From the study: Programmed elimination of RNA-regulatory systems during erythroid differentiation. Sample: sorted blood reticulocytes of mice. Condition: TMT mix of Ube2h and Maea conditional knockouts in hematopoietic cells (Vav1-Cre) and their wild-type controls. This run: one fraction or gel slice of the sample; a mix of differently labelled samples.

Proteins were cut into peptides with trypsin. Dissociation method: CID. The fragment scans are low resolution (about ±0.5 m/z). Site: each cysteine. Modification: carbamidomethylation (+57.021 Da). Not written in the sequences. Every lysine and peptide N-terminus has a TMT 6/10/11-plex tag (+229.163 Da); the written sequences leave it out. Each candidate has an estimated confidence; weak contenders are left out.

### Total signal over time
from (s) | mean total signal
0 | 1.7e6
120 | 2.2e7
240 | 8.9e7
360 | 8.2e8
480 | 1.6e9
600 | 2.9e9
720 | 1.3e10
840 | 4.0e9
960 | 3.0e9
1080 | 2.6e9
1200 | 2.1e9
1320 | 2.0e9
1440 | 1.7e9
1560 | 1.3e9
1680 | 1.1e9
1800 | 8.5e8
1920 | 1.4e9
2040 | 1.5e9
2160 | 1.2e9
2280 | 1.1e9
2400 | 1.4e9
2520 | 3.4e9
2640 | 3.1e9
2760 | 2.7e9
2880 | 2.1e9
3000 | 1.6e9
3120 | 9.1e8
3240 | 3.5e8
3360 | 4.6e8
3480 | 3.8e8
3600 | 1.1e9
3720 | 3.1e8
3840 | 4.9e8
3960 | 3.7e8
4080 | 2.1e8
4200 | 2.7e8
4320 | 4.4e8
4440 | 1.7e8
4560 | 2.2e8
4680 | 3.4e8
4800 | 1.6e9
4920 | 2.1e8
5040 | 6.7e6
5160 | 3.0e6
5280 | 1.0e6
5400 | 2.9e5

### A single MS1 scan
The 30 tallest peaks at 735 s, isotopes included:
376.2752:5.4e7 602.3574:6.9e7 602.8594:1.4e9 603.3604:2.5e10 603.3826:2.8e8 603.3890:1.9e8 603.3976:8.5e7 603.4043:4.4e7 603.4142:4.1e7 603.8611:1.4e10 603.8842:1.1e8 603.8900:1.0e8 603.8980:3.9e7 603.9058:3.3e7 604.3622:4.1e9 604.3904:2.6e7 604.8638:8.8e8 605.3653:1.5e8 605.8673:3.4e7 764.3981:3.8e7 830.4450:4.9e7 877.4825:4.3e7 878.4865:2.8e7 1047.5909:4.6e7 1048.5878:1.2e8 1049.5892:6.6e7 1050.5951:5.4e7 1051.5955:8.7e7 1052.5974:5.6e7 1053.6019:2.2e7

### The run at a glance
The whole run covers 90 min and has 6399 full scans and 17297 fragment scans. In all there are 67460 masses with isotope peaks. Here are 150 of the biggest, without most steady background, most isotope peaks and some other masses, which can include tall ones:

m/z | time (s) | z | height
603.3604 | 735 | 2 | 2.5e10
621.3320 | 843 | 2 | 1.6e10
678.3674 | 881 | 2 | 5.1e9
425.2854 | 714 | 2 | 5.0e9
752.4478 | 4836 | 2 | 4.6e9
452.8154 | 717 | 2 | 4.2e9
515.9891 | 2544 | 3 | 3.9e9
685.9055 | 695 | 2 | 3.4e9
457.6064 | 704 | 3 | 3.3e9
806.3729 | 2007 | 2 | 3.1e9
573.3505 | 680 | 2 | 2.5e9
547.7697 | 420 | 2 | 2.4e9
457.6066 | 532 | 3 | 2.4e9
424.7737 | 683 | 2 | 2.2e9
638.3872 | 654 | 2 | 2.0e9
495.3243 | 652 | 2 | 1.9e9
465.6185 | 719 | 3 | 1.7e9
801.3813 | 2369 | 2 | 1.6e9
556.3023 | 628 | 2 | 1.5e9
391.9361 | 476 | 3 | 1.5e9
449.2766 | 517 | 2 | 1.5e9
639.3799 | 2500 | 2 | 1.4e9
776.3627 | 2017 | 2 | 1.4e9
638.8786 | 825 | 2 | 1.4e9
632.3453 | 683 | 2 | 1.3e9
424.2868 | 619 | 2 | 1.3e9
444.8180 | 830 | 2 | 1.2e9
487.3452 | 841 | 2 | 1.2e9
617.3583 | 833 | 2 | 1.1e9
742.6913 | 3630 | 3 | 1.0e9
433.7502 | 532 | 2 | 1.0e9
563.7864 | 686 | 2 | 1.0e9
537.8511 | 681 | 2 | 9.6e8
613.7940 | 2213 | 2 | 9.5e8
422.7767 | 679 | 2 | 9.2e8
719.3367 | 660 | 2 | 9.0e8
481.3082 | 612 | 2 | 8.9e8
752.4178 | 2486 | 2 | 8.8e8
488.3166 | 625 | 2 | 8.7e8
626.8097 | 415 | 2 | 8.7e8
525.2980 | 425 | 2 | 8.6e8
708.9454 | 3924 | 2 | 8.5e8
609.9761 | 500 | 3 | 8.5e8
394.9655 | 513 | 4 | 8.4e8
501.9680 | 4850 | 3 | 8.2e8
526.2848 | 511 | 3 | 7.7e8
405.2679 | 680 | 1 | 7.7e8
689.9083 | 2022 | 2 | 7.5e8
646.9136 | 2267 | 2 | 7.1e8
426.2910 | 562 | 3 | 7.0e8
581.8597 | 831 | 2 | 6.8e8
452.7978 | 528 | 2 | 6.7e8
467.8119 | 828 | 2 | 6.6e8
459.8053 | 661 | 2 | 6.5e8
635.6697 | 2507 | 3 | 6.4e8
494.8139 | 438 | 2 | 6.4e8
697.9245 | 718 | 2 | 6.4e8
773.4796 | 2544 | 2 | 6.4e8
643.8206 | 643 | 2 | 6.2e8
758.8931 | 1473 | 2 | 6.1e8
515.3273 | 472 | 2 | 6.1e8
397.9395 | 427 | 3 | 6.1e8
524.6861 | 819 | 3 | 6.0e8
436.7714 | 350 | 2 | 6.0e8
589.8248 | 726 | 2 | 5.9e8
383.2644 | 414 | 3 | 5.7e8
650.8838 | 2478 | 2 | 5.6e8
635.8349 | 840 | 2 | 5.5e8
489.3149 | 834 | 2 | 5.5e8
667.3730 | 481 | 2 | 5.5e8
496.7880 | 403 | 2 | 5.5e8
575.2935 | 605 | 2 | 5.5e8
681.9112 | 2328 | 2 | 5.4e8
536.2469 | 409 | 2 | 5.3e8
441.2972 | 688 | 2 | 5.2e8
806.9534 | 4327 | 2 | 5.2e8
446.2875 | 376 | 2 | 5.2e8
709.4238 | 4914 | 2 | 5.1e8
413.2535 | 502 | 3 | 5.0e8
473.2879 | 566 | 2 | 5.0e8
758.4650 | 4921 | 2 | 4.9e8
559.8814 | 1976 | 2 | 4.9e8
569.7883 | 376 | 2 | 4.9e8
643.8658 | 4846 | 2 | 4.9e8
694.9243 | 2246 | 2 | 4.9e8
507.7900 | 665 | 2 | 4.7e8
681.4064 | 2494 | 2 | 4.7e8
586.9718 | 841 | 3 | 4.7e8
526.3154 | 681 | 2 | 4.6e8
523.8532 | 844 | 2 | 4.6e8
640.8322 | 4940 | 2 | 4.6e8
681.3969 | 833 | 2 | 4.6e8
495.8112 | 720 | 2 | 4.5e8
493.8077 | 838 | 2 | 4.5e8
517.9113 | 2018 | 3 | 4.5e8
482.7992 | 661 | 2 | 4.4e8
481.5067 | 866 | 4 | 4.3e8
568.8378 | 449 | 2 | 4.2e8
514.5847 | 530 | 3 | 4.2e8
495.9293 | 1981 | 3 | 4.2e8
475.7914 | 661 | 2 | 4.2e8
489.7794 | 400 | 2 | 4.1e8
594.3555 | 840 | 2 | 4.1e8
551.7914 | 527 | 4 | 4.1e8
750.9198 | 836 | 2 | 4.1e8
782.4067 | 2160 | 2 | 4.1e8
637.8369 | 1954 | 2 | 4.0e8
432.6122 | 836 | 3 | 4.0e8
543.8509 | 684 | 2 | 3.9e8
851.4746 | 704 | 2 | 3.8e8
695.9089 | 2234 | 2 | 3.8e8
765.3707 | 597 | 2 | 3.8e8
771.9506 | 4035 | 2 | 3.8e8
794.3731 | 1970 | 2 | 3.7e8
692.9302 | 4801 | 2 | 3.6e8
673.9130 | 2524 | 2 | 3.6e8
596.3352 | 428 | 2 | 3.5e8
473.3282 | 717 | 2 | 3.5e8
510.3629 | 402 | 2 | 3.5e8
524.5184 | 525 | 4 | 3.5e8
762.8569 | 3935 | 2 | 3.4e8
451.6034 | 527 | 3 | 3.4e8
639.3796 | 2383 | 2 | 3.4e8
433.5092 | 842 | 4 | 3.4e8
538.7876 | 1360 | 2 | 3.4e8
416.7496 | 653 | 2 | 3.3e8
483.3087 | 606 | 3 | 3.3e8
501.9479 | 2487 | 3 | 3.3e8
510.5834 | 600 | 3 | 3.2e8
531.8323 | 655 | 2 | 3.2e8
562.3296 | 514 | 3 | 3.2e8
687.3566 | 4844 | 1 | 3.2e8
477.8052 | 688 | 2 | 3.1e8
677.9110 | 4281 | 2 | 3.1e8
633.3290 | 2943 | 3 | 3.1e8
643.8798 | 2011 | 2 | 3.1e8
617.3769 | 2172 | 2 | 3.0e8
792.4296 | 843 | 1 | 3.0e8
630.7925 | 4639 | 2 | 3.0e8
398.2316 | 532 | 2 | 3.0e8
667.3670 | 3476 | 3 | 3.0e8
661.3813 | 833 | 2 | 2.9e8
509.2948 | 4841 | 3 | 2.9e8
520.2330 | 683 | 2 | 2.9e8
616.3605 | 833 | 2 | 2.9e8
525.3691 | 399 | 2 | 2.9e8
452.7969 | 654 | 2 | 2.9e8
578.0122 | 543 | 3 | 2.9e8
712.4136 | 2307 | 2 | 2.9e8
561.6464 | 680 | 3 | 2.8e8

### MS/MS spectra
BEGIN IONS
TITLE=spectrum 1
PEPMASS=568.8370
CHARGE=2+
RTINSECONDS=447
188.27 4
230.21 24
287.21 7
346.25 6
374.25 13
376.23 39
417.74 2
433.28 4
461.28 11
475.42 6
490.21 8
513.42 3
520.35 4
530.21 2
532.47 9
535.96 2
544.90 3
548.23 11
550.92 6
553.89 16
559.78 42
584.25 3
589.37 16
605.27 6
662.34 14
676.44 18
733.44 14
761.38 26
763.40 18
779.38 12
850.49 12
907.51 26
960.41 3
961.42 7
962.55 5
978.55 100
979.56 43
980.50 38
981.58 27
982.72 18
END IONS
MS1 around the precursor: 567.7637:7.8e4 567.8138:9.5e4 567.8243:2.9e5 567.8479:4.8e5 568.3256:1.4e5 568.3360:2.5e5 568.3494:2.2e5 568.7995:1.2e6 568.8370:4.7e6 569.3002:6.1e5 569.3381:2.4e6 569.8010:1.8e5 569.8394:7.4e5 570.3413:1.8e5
Peak assignments:
y1: 376.23
y2: 475.42
y3: 532.47
y4: 589.37
y5: 676.44
y6: 763.40
y7: 850.49
b1: 287.21
b2: 374.25
b3: 461.28
b4: 548.23
b5: 605.27
b6: 662.34
b7: 761.38
b4-H2O: 530.21
a2: 346.25
a3: 433.28
a4: 520.35
a7: 733.44
prec-H2O²⁺: 559.78
Match: GSSSGGVK, 0.99

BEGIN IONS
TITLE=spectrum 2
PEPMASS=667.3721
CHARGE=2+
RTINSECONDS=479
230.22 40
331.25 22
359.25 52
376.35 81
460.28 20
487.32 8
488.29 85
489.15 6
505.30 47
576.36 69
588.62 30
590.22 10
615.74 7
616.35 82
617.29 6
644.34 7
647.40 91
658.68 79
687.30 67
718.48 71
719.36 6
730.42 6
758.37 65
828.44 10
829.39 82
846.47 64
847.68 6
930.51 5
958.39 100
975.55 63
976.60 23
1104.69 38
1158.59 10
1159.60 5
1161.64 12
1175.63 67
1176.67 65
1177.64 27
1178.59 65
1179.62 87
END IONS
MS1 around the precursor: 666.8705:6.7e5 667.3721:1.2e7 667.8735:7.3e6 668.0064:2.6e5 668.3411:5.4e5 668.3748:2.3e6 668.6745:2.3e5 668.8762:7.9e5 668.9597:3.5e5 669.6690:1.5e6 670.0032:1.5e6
Peak assignments:
y1: 376.35
y2: 505.30
y3: 576.36
y4: 647.40
y5: 718.48
y6: 846.47
y7: 975.55
b1: 359.25
b2: 488.29
b3: 616.35
b4: 687.30
b5: 758.37
b6: 829.39
b7: 958.39
y2-H2O: 487.32
y6-H2O: 828.44
a1: 331.25
a2: 460.28
a5: 730.42
a7: 930.51
prec-H2O²⁺: 658.68
b2 M+1: 489.15
b3 M+1: 617.29
y5 M+1: 719.36
y7 M+1: 976.60
Match: EEQAAAEK, 0.99

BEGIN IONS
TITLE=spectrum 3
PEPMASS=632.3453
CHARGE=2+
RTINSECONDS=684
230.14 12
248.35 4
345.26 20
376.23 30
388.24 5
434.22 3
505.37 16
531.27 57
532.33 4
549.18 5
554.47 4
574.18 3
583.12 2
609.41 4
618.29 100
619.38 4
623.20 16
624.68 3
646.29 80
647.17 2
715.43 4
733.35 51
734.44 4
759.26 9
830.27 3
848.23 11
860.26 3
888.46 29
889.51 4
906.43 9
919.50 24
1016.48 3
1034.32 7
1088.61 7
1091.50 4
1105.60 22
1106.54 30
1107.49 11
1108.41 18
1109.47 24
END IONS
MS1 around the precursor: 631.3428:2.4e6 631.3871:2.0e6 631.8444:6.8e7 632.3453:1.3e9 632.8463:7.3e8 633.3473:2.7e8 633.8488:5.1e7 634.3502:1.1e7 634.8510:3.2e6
Peak assignments:
y1: 376.23
y2: 505.37
y3: 618.29
y4: 733.35
y5: 848.23
y6: 919.50
b1: 345.26
b3: 531.27
b4: 646.29
b5: 759.26
b6: 888.46
y4-H2O: 715.43
a2: 388.24
prec-H2O²⁺: 623.20
b3 M+1: 532.33
y3 M+1: 619.38
b4 M+1: 647.17
y4 M+1: 734.44
b6 M+1: 889.51
Match: DADDLEK, 0.99

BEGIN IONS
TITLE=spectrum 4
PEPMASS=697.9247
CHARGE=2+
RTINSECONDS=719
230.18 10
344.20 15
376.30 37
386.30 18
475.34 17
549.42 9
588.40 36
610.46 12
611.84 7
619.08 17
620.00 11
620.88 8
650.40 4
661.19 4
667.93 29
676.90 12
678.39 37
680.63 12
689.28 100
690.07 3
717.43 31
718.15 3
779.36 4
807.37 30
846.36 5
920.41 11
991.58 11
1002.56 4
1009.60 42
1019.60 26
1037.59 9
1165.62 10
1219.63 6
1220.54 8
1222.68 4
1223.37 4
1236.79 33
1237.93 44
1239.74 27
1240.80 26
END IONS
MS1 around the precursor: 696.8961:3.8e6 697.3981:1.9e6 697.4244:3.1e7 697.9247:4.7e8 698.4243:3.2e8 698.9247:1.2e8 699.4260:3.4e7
Peak assignments:
y1: 376.30
y2: 475.34
y3: 588.40
y4: 717.43
y6: 1009.60
b1: 386.30
b2: 549.42
b3: 678.39
b4: 807.37
b5: 920.41
b6: 1019.60
b6-NH3: 1002.56
a3: 650.40
a4: 779.36
y6-H2O or a6: 991.58
prec-H2O²⁺: 689.28
Match: RYEEIVK, 0.99

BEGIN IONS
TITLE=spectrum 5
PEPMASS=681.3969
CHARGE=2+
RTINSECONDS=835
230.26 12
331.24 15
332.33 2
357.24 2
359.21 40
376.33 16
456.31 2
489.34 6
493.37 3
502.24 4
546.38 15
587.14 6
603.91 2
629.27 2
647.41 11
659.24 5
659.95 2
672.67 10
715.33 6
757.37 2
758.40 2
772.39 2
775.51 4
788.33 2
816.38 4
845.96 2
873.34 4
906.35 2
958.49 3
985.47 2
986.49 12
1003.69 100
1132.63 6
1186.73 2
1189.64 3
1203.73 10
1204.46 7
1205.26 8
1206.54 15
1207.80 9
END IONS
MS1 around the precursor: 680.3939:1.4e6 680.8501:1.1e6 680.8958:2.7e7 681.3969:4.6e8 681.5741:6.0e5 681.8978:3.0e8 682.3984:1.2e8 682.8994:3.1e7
Peak assignments:
y1: 376.33
y2: 489.34
y3: 546.38
y4: 647.41
y5: 775.51
y7: 1003.69
y7²⁺: 502.24
b1: 359.21
b2: 456.31
b3: 587.14
b4: 715.33
b5: 816.38
b6: 873.34
b7: 986.49
y7-H2O: 985.47
y7-H2O²⁺: 493.37
a1: 331.24
a7: 958.49
prec-H2O²⁺: 672.67
Match: EPMQTGIK, 0.90 / EPMQTGLK, 0.10
These differ only by I and L, which have the same mass.

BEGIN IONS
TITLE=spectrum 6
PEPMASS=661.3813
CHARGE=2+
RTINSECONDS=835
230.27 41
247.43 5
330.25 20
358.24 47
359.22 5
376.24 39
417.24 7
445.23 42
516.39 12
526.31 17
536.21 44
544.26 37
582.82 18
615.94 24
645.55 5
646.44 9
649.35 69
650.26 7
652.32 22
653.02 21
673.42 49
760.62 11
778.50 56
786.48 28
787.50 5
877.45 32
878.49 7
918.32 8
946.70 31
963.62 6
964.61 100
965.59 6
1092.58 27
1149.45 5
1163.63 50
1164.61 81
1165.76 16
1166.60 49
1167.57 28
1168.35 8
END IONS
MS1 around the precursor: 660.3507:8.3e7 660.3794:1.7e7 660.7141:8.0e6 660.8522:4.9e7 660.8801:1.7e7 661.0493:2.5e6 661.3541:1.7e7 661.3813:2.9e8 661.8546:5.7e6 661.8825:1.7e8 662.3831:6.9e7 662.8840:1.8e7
Peak assignments:
y1: 376.24
y2: 536.21
y3: 649.35
y4: 778.50
y5: 877.45
y6: 964.61
b1: 358.24
b2: 445.23
b3: 544.26
b4: 673.42
b5: 786.48
b3-H2O: 526.31
a1: 330.25
a2: 417.24
a3: 516.39
prec-H2O²⁺: 652.32
y3 M+1: 650.26
b5 M+1: 787.50
y5 M+1: 878.49
y6 M+1: 965.59
Match: QSVELCK, 0.99

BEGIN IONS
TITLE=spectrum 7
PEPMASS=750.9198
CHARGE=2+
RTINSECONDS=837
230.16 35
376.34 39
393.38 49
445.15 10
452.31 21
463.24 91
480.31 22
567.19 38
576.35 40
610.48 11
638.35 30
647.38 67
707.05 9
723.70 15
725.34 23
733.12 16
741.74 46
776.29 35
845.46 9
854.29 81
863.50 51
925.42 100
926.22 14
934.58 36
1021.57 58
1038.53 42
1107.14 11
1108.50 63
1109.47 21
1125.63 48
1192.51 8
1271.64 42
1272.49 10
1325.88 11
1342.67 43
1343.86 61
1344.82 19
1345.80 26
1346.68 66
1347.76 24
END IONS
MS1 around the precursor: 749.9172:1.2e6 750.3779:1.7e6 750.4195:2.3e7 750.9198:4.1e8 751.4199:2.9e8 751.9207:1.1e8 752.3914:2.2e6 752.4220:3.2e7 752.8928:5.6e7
Peak assignments:
y1: 376.34
y2: 463.24
y3: 576.35
y4: 647.38
y5: 776.29
y6: 863.50
y7: 934.58
y8: 1021.57
y9: 1108.50
b1: 393.38
b2: 480.31
b3: 567.19
b4: 638.35
b5: 725.34
b6: 854.29
b7: 925.42
b8: 1038.53
b9: 1125.63
y2-H2O: 445.15
y6-H2O: 845.46
a2: 452.31
a4: 610.48
prec-H2O²⁺: 741.74
y9 M+1: 1109.47
Match: YSSASEAISK, 0.99

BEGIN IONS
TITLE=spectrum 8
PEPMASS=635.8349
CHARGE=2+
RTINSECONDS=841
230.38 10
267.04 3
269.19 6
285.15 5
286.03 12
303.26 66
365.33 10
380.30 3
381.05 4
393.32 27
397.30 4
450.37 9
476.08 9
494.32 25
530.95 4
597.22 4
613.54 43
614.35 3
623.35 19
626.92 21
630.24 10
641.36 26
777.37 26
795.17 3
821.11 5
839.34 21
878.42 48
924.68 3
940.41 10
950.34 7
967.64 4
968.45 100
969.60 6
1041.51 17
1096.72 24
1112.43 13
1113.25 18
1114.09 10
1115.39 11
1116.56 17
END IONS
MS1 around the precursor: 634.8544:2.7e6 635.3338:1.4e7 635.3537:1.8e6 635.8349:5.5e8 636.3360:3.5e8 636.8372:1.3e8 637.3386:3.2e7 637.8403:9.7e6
Peak assignments:
y2: 303.26
y4²⁺: 267.04
y5: 630.24
y6: 777.37
y7: 878.42
b1: 393.32
b2: 494.32
b3: 641.36
b5: 839.34
b6: 968.45
b7: 1096.72
y2-H2O: 285.15
y2-NH3: 286.03
y6-H2O²⁺: 380.30
b2-H2O: 476.08
b3-H2O: 623.35
b6-H2O: 950.34
a1: 365.33
a3: 613.54
a6: 940.41
prec-H2O²⁺: 626.92
b6 M+1: 969.60
Match: YTFPTEQR, 0.99

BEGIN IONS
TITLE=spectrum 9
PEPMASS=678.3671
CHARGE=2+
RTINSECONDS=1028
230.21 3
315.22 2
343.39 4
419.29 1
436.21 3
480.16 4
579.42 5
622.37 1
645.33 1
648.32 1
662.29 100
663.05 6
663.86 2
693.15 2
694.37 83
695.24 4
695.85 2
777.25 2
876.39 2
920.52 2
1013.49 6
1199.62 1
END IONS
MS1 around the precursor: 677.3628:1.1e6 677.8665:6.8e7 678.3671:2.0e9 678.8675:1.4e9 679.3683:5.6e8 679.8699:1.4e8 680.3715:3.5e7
Peak assignments:
y3: 436.21
y5: 662.29
y7: 876.39
y8: 1013.49
b1: 343.39
b2: 480.16
b3: 579.42
b4: 694.37
b6: 920.52
a1: 315.22
b4 M+1: 695.24
Match: LHVDPENFR, 0.99

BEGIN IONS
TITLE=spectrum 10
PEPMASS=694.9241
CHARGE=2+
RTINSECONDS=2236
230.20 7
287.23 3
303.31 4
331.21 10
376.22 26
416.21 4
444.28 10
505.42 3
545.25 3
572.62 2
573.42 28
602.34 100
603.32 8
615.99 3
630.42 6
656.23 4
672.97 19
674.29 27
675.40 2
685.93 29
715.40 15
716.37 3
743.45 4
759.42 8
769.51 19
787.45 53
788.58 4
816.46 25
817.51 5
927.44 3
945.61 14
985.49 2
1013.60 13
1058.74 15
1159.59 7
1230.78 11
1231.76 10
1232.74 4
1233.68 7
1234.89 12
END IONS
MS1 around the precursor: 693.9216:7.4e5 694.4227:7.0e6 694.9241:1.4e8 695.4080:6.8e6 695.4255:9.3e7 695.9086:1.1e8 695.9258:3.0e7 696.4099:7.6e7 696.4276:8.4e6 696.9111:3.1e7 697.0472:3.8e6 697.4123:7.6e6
Peak assignments:
y1: 376.22
y2: 505.42
y3: 602.34
y4: 715.40
y5: 816.46
y6: 945.61
y7: 1058.74
b1: 331.21
b2: 444.28
b3: 573.42
b4: 674.29
b5: 787.45
b7: 1013.60
y6-H2O: 927.44
b4-H2O: 656.23
b5-H2O: 769.51
a1: 303.31
a2: 416.21
a3: 545.25
a5: 759.42
a7: 985.49
prec-H2O²⁺: 685.93
y3 M+1: 603.32
b4 M+1: 675.40
y4 M+1: 716.37
b5 M+1: 788.58
y5 M+1: 817.51
Match: TLETLPEK, 0.99

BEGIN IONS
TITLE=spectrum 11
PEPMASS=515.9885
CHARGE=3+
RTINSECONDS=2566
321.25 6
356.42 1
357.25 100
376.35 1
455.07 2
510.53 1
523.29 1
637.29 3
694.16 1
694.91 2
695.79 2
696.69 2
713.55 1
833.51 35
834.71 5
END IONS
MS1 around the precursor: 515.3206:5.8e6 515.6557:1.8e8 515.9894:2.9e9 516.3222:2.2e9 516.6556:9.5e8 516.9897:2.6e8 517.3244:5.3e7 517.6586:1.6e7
Peak assignments:
y3: 637.29
y5: 833.51
b4: 713.55
b4²⁺: 357.25
Match: LRVDPVNFK, 0.99

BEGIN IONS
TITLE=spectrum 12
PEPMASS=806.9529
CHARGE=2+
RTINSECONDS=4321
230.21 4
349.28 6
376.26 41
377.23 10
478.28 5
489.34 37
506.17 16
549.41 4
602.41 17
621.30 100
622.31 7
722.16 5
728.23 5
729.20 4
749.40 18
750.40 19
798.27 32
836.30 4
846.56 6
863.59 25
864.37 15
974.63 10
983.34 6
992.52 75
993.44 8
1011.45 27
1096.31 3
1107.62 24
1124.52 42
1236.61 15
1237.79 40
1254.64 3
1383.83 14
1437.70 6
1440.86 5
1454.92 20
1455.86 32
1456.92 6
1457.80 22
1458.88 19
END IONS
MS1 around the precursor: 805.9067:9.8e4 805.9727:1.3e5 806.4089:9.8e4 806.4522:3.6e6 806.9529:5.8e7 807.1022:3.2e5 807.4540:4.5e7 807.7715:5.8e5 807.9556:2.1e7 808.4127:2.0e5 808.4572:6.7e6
Peak assignments:
y1: 376.26
y2: 489.34
y3: 602.41
y4: 749.40
y5: 863.59
y6: 992.52
y7: 1107.62
y8: 1236.61
b1: 377.23
b2: 506.17
b3: 621.30
b4: 750.40
b6: 1011.45
b7: 1124.52
b8: 1237.79
y6-H2O: 974.63
a1: 349.28
a2: 478.28
a5: 836.30
prec-H2O²⁺: 798.27
b3 M+1: 622.31
Match: FEDENFILK, 0.99

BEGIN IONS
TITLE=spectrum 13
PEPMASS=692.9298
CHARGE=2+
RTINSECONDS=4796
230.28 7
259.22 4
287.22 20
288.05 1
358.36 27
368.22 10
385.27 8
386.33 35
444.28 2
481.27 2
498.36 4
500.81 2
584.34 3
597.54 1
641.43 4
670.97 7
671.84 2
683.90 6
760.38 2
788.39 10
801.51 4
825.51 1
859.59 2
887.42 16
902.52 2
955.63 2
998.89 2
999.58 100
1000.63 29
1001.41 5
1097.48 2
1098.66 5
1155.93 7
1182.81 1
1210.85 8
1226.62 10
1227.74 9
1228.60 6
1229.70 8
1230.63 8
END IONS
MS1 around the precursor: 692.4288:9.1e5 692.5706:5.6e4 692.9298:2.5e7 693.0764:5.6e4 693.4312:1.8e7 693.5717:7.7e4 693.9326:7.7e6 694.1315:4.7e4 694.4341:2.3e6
Peak assignments:
y3: 385.27
y4: 498.36
y7: 801.51
y8: 902.52
y9: 999.58
y10: 1098.66
b1: 287.22
b2: 386.33
b4: 584.34
b5: 641.43
b6: 788.39
b7: 887.42
b8: 1000.63
b10: 1210.85
y4-NH3: 481.27
a1: 259.22
a2: 358.36
b2-H2O or y3-NH3: 368.22
prec-H2O²⁺: 683.90
Match: GVPTGFVLPIR, 0.99

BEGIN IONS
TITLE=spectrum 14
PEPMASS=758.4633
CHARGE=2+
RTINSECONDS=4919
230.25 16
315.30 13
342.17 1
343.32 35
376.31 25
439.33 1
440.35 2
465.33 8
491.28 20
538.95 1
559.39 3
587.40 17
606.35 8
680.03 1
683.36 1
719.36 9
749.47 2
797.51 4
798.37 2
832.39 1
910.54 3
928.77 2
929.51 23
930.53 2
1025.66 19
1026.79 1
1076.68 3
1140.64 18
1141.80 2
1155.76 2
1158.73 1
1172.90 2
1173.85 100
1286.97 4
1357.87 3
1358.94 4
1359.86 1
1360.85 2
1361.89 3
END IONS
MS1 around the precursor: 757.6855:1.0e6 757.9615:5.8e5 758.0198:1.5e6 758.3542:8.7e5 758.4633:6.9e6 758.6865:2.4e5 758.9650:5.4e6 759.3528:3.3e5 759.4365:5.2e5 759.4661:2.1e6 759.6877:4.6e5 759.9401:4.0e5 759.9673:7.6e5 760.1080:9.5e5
Peak assignments:
y1: 376.31
y2: 491.28
y3: 606.35
y4: 719.36
y6: 929.51
y6²⁺: 465.33
y7: 1076.68
y8: 1173.85
b1: 343.32
b2: 440.35
b3: 587.40
b5: 797.51
b6: 910.54
b7: 1025.66
b8: 1140.64
a1: 315.30
a3: 559.39
b5 M+1: 798.37
y6 M+1: 930.53
b7 M+1: 1026.79
b8 M+1: 1141.80
Match: LPFPIIDDK, 0.99

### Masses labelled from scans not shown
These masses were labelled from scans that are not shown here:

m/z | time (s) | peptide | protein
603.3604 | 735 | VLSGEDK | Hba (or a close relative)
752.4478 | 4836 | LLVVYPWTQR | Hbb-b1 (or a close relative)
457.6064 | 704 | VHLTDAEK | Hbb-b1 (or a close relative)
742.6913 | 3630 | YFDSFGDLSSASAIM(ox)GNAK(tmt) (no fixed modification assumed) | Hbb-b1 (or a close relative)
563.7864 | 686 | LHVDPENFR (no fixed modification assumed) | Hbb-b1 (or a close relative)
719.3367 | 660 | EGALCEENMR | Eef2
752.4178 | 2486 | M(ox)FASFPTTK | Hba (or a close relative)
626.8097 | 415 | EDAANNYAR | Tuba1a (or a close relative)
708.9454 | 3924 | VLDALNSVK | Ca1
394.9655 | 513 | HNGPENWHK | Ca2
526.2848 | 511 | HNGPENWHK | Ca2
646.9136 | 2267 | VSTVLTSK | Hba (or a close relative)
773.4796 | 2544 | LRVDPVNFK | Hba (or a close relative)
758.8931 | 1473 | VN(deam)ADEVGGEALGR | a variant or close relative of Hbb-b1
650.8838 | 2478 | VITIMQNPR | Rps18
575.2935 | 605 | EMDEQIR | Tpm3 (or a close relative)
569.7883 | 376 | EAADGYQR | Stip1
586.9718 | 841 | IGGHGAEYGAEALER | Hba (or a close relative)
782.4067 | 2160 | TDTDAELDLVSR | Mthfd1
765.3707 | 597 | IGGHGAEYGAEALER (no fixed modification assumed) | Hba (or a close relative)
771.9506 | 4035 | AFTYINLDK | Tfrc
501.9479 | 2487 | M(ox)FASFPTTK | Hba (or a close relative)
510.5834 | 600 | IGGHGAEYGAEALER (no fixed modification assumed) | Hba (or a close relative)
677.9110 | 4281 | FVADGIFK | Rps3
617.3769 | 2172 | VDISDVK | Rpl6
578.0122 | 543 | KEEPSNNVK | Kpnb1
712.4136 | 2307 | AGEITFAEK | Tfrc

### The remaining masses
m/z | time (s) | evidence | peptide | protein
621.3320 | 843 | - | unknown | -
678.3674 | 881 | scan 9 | LHVDPENFR | Hbb-b1 (or a close relative)
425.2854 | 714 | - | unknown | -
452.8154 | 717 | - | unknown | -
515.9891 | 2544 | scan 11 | LRVDPVNFK | Hba (or a close relative)
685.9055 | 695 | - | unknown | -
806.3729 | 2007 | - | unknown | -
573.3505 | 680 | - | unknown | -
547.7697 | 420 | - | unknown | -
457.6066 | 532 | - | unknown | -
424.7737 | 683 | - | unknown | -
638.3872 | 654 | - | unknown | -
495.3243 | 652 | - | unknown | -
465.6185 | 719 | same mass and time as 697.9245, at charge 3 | RYEEIVK | Eef1a1 (or a close relative)
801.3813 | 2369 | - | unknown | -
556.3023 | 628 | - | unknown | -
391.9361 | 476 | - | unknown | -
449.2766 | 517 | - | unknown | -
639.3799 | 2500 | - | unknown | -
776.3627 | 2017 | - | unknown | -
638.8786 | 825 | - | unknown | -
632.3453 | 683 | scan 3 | DADDLEK | Spta1
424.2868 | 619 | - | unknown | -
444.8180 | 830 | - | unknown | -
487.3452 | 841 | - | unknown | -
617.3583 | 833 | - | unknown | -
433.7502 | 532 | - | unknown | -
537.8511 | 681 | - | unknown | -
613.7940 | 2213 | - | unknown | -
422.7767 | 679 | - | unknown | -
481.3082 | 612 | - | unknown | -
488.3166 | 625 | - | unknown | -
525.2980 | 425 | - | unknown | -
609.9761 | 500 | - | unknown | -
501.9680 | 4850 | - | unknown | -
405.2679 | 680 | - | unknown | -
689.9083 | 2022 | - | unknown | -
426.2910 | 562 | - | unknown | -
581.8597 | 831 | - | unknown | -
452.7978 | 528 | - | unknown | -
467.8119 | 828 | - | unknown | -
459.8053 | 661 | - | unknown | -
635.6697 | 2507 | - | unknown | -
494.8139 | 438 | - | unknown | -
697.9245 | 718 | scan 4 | RYEEIVK | Eef1a1 (or a close relative)
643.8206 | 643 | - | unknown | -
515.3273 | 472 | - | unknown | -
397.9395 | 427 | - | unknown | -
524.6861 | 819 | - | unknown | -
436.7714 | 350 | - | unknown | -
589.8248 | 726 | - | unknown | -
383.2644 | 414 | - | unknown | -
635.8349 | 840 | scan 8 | YTFPTEQR | Gda
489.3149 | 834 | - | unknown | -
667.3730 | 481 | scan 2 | EEQAAAEK | Rpsa (or a close relative)
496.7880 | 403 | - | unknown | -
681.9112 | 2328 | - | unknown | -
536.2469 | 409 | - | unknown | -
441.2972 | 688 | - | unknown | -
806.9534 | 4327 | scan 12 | FEDENFILK | Ppia
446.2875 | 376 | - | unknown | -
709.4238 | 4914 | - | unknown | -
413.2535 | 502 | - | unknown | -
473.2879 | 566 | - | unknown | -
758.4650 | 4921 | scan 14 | LPFPIIDDK | Prdx6
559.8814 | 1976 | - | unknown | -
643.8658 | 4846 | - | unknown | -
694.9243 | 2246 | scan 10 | TLETLPEK | Hmbs
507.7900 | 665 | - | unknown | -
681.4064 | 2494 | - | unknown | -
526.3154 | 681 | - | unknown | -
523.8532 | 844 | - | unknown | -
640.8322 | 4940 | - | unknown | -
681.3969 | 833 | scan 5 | EPMQTGIK | Atp5f1a
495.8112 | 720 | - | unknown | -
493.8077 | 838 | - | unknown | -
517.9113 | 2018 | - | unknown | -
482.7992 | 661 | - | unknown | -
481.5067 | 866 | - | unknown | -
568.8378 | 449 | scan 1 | GSSSGGVK | KRT1 of Homo sapiens (or a close relative), a contaminant
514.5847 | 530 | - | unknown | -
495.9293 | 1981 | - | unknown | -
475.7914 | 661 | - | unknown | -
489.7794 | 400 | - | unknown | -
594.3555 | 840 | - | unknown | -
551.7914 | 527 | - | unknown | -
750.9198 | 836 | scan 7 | YSSASEAISK | Ca1
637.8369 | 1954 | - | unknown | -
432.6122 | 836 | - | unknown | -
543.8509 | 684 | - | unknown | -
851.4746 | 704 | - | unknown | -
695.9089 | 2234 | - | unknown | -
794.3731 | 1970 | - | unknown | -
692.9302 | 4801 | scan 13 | GVPTGFVLPIR | Mthfd1
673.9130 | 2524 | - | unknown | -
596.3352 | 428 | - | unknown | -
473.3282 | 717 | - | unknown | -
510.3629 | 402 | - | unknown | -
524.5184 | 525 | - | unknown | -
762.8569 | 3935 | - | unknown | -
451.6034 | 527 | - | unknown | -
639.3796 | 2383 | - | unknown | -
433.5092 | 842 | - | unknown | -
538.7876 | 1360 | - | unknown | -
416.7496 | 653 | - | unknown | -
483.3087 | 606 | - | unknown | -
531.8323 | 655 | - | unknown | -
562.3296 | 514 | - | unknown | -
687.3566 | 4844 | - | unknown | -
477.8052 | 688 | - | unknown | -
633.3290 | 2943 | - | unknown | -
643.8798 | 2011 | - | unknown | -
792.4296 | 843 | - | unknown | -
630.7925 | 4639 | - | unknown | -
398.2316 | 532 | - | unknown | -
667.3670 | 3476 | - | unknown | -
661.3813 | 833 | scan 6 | QSVELCK | Cltc (or a close relative)
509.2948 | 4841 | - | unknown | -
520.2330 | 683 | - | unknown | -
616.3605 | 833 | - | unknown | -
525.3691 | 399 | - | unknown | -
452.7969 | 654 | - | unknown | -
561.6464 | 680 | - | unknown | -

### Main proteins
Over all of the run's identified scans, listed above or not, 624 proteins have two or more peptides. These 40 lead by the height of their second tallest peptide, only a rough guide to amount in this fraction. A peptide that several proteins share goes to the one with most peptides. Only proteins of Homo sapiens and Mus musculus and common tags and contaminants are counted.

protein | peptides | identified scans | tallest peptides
Hemoglobin subunit beta-1 (Hbb-b1, P02088) | 29 | 156 | 5.1e9 4.6e9 3.3e9
Hemoglobin subunit alpha (Hba, P01942) | 10 | 83 | 2.5e10 3.9e9 8.8e8
Carbonic anhydrase 1 (Ca1, P13634) | 3 | 5 | 8.5e8 4.1e8 8.7e6
C-1-tetrahydrofolate synthase, cytoplasmic (Mthfd1, Q922D8) | 9 | 12 | 4.1e8 3.6e8 8.7e7
Small ribosomal subunit protein uS3 (Rps3, P62908) | 3 | 9 | 3.8e8 3.1e8 1.2e8
Transferrin receptor protein 1 (Tfrc, Q62351) | 13 | 19 | 3.8e8 2.9e8 1.3e8
Keratin, type II cytoskeletal 1 (KRT1, P04264, Homo sapiens), a common contaminant | 8 | 9 | 4.2e8 2.8e8 2.4e8
Small ribosomal subunit protein uS4 (Rps9, Q6ZWN5) | 3 | 3 | 2.5e8 2.2e8 2.2e6
Spectrin alpha chain, erythrocytic 1 (Spta1, P08032) | 25 | 37 | 1.3e9 2.0e8 1.7e8
Spectrin beta chain, erythrocytic (Sptb, P15508) | 21 | 29 | 1.9e8 1.8e8 1.1e8
Uroporphyrinogen decarboxylase (Urod, P70697) | 4 | 4 | 1.7e8 1.5e8 9.8e5
(E3-independent) E2 ubiquitin-conjugating enzyme UBE2O (Ube2o, Q6ZPJ3) | 10 | 12 | 2.5e8 1.2e8 3.3e7
Glyceraldehyde-3-phosphate dehydrogenase (Gapdh, P16858) | 3 | 4 | 1.3e8 1.2e8 2.4e6
Eukaryotic translation initiation factor 3 subunit A (Eif3a, P23116) | 15 | 15 | 2.0e8 1.1e8 3.7e7
Elongation factor 1-alpha 1 (Eef1a1, P10126) (or a close relative) | 8 | 12 | 6.4e8 1.1e8 5.3e7
Catalase (Cat, P24270) | 14 | 18 | 9.9e7 9.6e7 5.5e7
Eukaryotic translation initiation factor 2 subunit 2 (Eif2s2, Q99L45) | 7 | 9 | 2.3e8 9.4e7 1.3e7
Serotransferrin (Tf, Q921I1) | 6 | 7 | 1.1e8 8.0e7 9.3e6
Alanine--tRNA ligase, cytoplasmic (Aars1, Q8BGQ7) | 4 | 5 | 1.7e8 7.9e7 7.0e6
T-complex protein 1 subunit gamma (Cct3, P80318) | 5 | 6 | 8.2e7 7.8e7 5.1e7
14-3-3 protein zeta/delta (Ywhaz, P63101) | 4 | 6 | 2.6e8 7.7e7 7.8e6
Large ribosomal subunit protein eL13 (Rpl13, P47963) | 2 | 5 | 7.9e7 7.4e7
Adenosylhomocysteinase (Ahcy, P50247) | 3 | 3 | 2.0e8 7.4e7 2.0e7
T-complex protein 1 subunit theta (Cct8, P42932) | 7 | 9 | 2.0e8 7.0e7 6.8e7
ATPase inhibitor, mitochondrial (Atp5if1, O35143) | 5 | 5 | 1.0e8 6.9e7 2.1e7
Elongation factor 2 (Eef2, P58252) | 8 | 9 | 9.0e8 6.6e7 2.3e7
Serine--tRNA ligase, cytoplasmic (Sars1, P26638) | 3 | 4 | 1.2e8 6.2e7 1.7e6
Importin-5 (Ipo5, Q8BKC5) | 6 | 9 | 1.6e8 5.9e7 5.8e6
Transitional endoplasmic reticulum ATPase (Vcp, Q01853) | 5 | 5 | 7.8e7 5.9e7 2.6e7
L-lactate dehydrogenase A chain (Ldha, P06151) | 3 | 3 | 2.2e8 5.6e7 2.4e6
Histidine--tRNA ligase, cytoplasmic (Hars1, Q61035) | 8 | 8 | 6.6e7 5.4e7 5.0e7
Heat shock protein HSP 90-alpha (Hsp90aa1, P07901) | 9 | 12 | 1.8e8 5.3e7 1.7e7
Tubulin alpha-1A chain (Tuba1a, P68369) (or a close relative) | 7 | 9 | 8.7e8 5.3e7 1.5e7
Heat shock cognate 71 kDa protein (Hspa8, P63017) | 9 | 10 | 2.0e9 4.9e7 4.0e7
Large ribosomal subunit protein uL3 (Rpl3, P27659) | 4 | 4 | 7.6e7 4.7e7 5.5e6
NmrA-like family domain-containing protein 1 (Nmral1, Q8K2T1) | 4 | 4 | 4.9e7 4.6e7 4.5e6
Talin-1 (Tln1, P26039) | 11 | 15 | 1.4e8 4.5e7 4.2e7
Ankyrin-1 (Ank1, Q02357) | 11 | 12 | 2.4e8 4.5e7 3.3e7
Pyruvate kinase PKLR (Pklr, P53657) | 3 | 3 | 1.4e8 4.5e7 9.4e5
Serine hydroxymethyltransferase, mitochondrial (Shmt2, Q9CZN7) | 4 | 4 | 1.9e8 4.4e7 1.7e7